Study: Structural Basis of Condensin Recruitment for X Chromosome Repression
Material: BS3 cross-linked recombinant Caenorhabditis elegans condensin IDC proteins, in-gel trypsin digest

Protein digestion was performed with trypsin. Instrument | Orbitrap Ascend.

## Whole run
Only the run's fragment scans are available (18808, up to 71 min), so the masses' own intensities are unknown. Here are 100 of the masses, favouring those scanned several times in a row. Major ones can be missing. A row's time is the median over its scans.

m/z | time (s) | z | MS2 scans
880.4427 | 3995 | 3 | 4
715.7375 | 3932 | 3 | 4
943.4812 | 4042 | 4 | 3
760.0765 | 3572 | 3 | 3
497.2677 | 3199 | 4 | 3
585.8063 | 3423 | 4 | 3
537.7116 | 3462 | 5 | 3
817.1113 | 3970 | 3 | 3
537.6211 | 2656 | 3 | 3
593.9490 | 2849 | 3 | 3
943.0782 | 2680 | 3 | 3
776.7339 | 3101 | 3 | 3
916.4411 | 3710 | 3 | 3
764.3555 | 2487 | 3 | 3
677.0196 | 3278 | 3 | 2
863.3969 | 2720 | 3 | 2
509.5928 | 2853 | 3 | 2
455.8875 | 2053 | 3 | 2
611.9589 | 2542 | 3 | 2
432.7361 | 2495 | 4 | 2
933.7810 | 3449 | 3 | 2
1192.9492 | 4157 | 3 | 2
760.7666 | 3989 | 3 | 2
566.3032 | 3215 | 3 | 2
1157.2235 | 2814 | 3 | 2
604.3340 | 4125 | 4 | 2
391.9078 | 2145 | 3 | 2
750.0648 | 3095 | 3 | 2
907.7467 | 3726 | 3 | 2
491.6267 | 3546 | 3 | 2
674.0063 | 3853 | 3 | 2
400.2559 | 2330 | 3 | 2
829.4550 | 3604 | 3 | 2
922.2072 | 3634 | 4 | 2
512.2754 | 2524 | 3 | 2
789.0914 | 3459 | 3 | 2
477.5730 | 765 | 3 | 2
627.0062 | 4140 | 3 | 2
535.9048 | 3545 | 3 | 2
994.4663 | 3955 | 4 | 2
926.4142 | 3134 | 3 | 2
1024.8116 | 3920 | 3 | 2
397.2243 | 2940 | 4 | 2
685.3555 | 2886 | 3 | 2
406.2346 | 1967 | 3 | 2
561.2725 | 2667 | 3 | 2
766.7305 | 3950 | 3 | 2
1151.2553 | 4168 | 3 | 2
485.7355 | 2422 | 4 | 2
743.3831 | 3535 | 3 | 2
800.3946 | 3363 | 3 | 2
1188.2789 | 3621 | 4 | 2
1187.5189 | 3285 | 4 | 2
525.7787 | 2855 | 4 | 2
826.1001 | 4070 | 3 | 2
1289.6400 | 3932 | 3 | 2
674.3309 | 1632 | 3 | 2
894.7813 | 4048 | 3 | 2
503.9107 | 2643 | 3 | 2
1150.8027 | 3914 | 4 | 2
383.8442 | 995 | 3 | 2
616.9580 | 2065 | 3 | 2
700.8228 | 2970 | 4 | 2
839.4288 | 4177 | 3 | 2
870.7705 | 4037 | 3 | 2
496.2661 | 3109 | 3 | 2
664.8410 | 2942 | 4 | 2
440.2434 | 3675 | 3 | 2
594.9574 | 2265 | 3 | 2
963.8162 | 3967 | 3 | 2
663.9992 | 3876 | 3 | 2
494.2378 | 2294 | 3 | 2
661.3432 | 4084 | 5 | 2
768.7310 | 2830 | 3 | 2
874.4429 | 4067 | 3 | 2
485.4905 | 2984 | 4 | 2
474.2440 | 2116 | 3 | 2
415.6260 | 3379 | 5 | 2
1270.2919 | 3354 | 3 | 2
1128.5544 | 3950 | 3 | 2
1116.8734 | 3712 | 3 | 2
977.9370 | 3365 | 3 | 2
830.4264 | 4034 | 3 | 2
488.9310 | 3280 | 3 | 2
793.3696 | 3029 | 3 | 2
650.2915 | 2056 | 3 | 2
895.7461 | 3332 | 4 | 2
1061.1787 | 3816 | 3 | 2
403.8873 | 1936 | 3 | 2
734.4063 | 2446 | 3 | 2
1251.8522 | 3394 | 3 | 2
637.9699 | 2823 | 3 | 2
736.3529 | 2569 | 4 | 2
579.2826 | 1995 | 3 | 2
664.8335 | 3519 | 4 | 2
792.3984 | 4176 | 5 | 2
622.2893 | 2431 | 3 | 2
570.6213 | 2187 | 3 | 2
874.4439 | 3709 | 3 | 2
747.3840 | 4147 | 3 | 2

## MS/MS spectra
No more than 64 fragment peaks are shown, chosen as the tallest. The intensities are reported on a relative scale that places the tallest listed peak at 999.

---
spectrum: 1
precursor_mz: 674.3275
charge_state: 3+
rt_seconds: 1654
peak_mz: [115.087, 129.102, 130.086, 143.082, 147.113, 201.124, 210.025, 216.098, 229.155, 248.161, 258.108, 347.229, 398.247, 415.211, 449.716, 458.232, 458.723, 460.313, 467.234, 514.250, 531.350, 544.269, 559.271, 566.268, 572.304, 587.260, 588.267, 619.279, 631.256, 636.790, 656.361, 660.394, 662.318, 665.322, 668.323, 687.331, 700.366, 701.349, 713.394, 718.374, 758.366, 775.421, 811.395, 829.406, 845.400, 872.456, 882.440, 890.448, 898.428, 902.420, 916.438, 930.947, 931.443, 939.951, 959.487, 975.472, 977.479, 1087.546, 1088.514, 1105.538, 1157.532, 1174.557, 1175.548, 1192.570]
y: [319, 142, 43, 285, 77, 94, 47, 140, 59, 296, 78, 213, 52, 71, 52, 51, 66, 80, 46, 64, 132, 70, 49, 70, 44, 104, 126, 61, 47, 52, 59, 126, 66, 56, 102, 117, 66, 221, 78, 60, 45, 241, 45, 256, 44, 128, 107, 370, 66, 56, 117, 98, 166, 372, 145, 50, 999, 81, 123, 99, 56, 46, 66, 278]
Likeliest peptide: AAN[+0.9840]SKDIQSQSDDEALVTK (confidence 0.99)
Protein: Mitotic chromosome and X-chromosome-associated protein mix-1 (mix-1, Q09591)
Ion assignments: y1+ +K at 147.113 | y2+ +T at 248.161 | y3+ +V at 347.229 | y4+ +L at 460.313 | y5+ +A at 531.350 | y6+ +E at 660.394 | y7+ +D at 775.421 | y8+ +D at 890.448 | y9+ +S at 977.479 | y10+ +Q at 1105.538 | y11+ +S at 1192.570 | y16++ at 882.440 | y17++ +N[+0.9840] at 939.951 | y18++ +A at 975.472 | b2+ +AA at 143.082 | b3+ +N[+0.9840] at 258.108 | b6+ +SKD at 588.267 | b7+ +I at 701.349 | b8+ +Q at 829.406 | b8++ at 415.211 | b9+ +S at 916.438 | b9++ at 458.723 | b11++ +QS at 566.268 | y1-H2O+ at 129.102 | y1-NH3+ at 130.086 | y10-NH3+ at 1088.514 | y10-H2O++ at 544.269 | y11-H2O+ at 1174.557 | y11-NH3+ at 1175.548 | y17-H2O++ at 930.947 | y17-NH3++ at 931.443 | b8-H2O+ at 811.395 | b9-H2O+ at 898.428 | b9-H2O++ at 449.716 | a2+ at 115.087 | p-H2O+++ at 668.323 | internal VT at 201.124 | internal QS at 216.098

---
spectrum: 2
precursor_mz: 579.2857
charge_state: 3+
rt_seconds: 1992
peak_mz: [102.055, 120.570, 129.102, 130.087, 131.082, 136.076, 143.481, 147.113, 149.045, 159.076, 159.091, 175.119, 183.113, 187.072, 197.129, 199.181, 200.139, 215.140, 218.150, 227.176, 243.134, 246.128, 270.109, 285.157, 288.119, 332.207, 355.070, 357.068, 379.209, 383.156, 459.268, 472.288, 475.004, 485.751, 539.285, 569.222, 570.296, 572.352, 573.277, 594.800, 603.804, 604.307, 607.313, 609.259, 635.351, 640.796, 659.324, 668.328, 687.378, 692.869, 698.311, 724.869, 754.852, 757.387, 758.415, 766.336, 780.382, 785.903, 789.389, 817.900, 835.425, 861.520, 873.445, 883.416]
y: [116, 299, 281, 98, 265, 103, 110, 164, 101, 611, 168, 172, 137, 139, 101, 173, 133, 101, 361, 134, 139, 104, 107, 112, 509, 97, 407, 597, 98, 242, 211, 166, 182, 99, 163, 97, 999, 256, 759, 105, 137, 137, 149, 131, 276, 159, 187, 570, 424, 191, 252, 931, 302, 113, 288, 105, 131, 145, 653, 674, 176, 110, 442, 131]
Likeliest peptide: TGELEENKDIM[+15.9949]LEAK (confidence 0.99)
Protein: Chromosome condensation protein dpy-27 (dpy-27, P48996)
Ion assignments: y1+ +K at 147.113 | y2+ +A at 218.150 | y5+ +M[+15.9949]LE at 607.313 | y7+ +DI at 835.425 | y9++ +NK at 539.285 | y10++ +E at 603.804 | y11++ +E at 668.328 | y12++ +L at 724.869 | y13++ +E at 789.389 | y14++ +G at 817.900 | b2+ +TG at 159.076 | b3+ +E at 288.119 | y1-H2O+ at 129.102 | y1-NH3+ at 130.087 | y2-H2O+ at 200.139 | y10-H2O++ at 594.800 | y11-H2O++ at 659.324 | y12-CH4SO++ at 692.869 | y13-CH4SO++ at 757.387 | y13-H2O++ at 780.382 | y14-CH4SO++ at 785.903 | b3-H2O+ at 270.109 | b8-H2O+ at 883.416 | a2+ at 131.082 | p-H2O+++ at 573.277 | internal GE at 187.072 | internal EL-CO at 215.140 | internal EL at 243.134 | imm. E at 102.055 | y10++ iso1 at 604.307

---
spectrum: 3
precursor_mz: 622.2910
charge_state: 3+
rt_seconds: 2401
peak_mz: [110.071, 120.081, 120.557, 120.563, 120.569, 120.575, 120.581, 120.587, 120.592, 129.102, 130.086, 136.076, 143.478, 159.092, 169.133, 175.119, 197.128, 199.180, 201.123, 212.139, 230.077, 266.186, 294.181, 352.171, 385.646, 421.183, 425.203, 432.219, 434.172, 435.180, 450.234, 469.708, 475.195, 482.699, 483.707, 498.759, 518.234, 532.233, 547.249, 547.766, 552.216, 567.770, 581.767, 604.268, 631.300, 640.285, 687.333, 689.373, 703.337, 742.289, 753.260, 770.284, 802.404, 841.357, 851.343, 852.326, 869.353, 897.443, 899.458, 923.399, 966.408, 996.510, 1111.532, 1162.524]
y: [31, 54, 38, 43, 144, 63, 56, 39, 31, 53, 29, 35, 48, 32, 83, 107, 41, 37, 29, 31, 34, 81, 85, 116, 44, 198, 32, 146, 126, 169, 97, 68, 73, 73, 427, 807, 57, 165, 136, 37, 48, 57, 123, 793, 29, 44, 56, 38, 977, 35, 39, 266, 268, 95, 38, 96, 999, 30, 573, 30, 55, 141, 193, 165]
Likeliest peptide: NDNAHW[+31.9898]VPPVVGDQER (confidence 0.90)
Protein: Condensin complex subunit dpy-26 (dpy-26, G5EGE9)
Ion assignments: y1+ +R at 175.119 | y3+ +QE at 432.219 | y4+ +D at 547.249 | y5+ +G at 604.268 | y6+ +V at 703.337 | y6++ at 352.171 | y7+ +V at 802.404 | y8+ +P at 899.458 | y8++ at 450.234 | y9+ +P at 996.510 | y9++ at 498.759 | b2+ +ND at 230.077 | b5+ +NAH at 552.216 | b6+ +W[+31.9898] at 770.284 | b6++ at 385.646 | b7+ +V at 869.353 | b7++ at 435.180 | b8+ +P at 966.408 | b8++ at 483.707 | b9++ +P at 532.233 | b10+ +V at 1162.524 | b10++ at 581.767 | b11++ +V at 631.300 | b6-NH3+ at 753.260 | b7-H2O+ at 851.343 | b7-NH3+ at 852.326 | b8-NH3++ at 475.195 | a6+ at 742.289 | a7+ at 841.357 | internal VP-CO at 169.133 | internal VP at 197.128 | internal VPP at 294.181 | imm. H at 110.071 | imm. W at 159.092

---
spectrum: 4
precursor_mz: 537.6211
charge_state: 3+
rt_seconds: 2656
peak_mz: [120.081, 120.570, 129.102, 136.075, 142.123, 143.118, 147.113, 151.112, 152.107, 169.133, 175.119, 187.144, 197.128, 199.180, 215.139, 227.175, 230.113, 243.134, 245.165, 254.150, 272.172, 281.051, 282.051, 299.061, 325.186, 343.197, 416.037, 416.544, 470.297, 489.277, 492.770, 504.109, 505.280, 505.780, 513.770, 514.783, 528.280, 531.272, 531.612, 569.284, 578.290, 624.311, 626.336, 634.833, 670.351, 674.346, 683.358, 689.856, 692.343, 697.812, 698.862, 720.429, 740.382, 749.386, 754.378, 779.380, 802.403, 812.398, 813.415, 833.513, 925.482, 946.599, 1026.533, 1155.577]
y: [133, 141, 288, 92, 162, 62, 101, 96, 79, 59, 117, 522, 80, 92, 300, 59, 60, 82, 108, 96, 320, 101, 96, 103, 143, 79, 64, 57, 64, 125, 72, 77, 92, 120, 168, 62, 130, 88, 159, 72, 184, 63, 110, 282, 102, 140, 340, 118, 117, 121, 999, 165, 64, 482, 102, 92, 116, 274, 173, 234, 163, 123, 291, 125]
Likeliest peptide: LTGALETLEGHSNLR (confidence 0.99)
Protein: Condensin complex subunit capg-1 (capg-1, G5EFJ4)
Ion assignments: y1+ +R at 175.119 | y4+ +SNL at 489.277 | y5+ +H at 626.336 | y6+ +G at 683.358 | y7+ +E at 812.398 | y8+ +L at 925.482 | y9+ +T at 1026.533 | y9++ at 513.770 | y10+ +E at 1155.577 | y10++ at 578.290 | y11++ +L at 634.833 | y12++ +A at 670.351 | y13++ +G at 698.862 | y14++ +T at 749.386 | b2+ +LT at 215.139 | b4+ +GA at 343.197 | y10-H2O++ at 569.284 | y13-H2O++ at 689.856 | y14-H2O++ at 740.382 | b2-H2O+ at 197.128 | b3-H2O+ at 254.150 | b4-H2O+ at 325.186 | a2+ at 187.144 | p-H2O+++ at 531.612 | internal TGA at 230.113 | internal LE at 243.134

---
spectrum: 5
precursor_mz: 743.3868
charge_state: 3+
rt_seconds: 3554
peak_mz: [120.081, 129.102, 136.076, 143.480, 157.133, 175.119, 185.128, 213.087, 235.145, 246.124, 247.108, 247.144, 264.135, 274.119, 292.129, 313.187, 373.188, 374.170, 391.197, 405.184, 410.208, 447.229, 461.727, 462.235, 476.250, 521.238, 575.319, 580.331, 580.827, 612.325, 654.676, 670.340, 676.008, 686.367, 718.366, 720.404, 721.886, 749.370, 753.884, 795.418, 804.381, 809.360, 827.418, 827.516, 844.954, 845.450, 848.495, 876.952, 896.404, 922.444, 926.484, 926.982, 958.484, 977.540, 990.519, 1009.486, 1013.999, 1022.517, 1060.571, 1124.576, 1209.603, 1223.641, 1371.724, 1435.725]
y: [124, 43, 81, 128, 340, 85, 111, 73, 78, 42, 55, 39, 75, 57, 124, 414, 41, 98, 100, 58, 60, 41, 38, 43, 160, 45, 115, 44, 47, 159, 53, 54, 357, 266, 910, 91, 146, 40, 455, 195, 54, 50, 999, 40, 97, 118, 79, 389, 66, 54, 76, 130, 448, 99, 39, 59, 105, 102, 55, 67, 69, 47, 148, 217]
Likeliest peptide: AIQYVFAPDVM[+15.9949]EKD[+57.0215]FLLR (confidence 0.65); alternatively AIQYVFAPDVM[+15.9949]EK[+57.0215]DFLLR (confidence 0.05)
Protein: Condensin complex subunit 1 (dpy-28, Q9U2M1), if the peptide is right
Ion assignments for the leading candidate: y1+ +R at 175.119 | y5+ at 720.404 | y6+ +K at 848.495 | y7+ +E at 977.540 | y8+ +M[+15.9949] at 1124.576 | y9+ +V at 1223.641 | y9++ at 612.325 | y11+ +PD at 1435.725 | y11++ at 718.366 | y12++ +A at 753.884 | y13++ +F at 827.418 | y14++ +V at 876.952 | y15++ +Y at 958.484 | y16++ +Q at 1022.517 | b2+ +AI at 185.128 | b3+ +Q at 313.187 | b4+ +Y at 476.250 | b5+ +V at 575.319 | y8-CH4SO+ at 1060.571 | y11-CH4SO+ at 1371.724 | y11-CH4SO++ at 686.367 | y12-CH4SO++ at 721.886 | y13-CH4SO++ at 795.418 | y14-CH4SO++ at 844.954 | y15-CH4SO++ at 926.484 | y16-CH4SO++ at 990.519 | y16-NH3++ at 1013.999 | a2+ at 157.133 | internal PD at 213.087 | internal VF at 247.144 | internal QY-CO at 264.135 | internal QY at 292.129 | internal QYV at 391.197 | internal YVF at 410.208 | imm. F at 120.081 | imm. Y at 136.076 | y14-CH4SO++ iso1 at 845.450 | y15-CH4SO++ iso1 at 926.982

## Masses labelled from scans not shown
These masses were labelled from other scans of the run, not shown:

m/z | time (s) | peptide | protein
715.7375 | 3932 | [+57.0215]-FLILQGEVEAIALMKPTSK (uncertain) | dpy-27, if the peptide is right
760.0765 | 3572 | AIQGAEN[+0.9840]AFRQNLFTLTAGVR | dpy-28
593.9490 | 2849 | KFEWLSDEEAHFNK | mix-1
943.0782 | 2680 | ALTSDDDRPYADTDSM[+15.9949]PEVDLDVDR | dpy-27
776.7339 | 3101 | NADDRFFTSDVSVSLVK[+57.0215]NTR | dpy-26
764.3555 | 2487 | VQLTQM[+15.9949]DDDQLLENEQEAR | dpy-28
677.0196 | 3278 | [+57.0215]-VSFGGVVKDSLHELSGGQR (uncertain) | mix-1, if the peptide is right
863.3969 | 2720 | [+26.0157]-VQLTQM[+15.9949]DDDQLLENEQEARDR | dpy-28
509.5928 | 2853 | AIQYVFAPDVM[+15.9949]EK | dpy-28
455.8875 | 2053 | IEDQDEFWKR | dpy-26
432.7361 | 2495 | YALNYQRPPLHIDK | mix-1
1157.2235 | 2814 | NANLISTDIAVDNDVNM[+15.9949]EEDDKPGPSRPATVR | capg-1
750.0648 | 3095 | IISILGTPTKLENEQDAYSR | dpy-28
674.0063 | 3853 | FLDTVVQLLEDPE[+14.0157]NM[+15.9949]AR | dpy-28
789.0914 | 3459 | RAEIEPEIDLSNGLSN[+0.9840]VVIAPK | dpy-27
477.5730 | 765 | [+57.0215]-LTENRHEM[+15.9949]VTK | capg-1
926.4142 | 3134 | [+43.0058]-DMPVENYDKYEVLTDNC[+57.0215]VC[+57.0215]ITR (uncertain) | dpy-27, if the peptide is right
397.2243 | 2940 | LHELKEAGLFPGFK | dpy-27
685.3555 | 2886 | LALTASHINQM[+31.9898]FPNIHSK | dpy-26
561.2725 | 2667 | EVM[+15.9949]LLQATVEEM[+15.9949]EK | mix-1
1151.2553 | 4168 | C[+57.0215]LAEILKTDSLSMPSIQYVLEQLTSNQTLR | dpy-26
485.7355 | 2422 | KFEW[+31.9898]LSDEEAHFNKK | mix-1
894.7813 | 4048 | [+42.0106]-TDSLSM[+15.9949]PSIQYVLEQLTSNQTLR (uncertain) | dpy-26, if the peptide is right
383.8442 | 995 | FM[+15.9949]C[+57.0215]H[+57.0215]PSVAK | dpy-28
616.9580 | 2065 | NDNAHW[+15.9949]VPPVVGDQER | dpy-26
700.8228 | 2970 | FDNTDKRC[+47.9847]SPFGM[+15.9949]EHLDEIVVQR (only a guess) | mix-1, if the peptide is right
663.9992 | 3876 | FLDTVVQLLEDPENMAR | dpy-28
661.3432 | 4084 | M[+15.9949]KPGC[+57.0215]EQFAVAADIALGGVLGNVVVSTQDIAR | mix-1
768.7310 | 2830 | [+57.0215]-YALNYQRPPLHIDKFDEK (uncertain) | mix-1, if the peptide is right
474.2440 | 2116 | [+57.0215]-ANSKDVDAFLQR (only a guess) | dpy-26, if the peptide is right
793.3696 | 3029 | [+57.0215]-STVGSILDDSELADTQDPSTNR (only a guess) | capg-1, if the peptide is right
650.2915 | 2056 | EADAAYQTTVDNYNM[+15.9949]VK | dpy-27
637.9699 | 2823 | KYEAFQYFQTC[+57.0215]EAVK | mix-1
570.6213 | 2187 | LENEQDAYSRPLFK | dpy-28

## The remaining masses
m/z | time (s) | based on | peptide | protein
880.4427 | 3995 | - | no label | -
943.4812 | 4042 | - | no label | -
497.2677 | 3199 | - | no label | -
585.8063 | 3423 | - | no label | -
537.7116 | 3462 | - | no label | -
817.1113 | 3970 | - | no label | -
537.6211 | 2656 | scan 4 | LTGALETLEGHSNLR | capg-1
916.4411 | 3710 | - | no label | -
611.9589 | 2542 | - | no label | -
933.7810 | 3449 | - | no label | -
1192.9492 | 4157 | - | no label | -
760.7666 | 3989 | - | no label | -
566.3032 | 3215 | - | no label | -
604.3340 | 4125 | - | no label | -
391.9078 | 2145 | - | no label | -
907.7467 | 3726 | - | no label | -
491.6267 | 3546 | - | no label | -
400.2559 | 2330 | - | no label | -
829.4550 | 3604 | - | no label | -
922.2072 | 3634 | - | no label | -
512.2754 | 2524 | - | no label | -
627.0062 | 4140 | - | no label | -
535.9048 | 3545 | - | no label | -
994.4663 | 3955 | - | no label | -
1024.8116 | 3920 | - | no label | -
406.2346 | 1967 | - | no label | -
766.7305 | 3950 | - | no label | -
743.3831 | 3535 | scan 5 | AIQYVFAPDVM[+15.9949]EKD[+57.0215]FLLR (uncertain) | dpy-28, if the peptide is right
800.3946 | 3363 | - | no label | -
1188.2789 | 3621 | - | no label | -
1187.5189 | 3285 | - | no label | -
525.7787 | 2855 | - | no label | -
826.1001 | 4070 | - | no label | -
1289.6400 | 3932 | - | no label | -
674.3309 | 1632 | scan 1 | AAN[+0.9840]SKDIQSQSDDEALVTK | mix-1
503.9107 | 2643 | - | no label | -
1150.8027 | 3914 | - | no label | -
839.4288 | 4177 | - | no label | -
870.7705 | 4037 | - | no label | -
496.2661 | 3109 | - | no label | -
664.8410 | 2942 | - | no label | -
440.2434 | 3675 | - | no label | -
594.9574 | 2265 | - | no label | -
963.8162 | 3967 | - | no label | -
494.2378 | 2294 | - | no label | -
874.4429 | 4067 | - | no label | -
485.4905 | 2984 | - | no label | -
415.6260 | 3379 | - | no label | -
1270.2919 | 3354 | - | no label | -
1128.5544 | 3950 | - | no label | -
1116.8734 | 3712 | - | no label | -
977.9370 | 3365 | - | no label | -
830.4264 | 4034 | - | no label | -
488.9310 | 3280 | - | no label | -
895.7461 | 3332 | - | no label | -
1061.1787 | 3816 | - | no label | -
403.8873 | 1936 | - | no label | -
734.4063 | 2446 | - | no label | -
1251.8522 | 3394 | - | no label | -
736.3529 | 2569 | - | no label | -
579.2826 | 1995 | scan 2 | TGELEENKDIM[+15.9949]LEAK | dpy-27
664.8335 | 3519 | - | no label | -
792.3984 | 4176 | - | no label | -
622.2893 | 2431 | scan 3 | NDNAHW[+31.9898]VPPVVGDQER | dpy-26
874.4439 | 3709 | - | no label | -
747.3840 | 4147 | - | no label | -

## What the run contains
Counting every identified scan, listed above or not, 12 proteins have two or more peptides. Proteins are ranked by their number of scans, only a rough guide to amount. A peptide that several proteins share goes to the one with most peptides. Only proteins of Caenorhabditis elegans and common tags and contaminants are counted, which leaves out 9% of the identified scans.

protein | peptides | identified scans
Condensin complex subunit dpy-26 (dpy-26, G5EGE9) | 176 | 1014
Chromosome condensation protein dpy-27 (dpy-27, P48996) | 175 | 882
Condensin complex subunit 1 (dpy-28, Q9U2M1) | 177 | 837
Mitotic chromosome and X-chromosome-associated protein mix-1 (mix-1, Q09591) | 176 | 787
Condensin complex subunit capg-1 (capg-1, G5EFJ4) | 120 | 511
Trypsin (P00761, Sus scrofa), a common contaminant | 3 | 20
Keratin, type II cytoskeletal 1 (KRT1, P04264, Homo sapiens), a common contaminant | 16 | 18
Keratin, type I cytoskeletal 10 (KRT10, P13645, Homo sapiens), a common contaminant | 10 | 11
Keratin, type I cytoskeletal 9 (KRT9, P35527, Homo sapiens), a common contaminant | 8 | 8
Keratin, type II cytoskeletal 2 epidermal (KRT2, P35908, Homo sapiens), a common contaminant | 7 | 7
Ubiquitin-ribosomal protein eL40 fusion protein (ubq-2, P49632) (or a close relative) | 2 | 3
Actin-1 (act-1, P0DM41) (or a close relative) | 2 | 2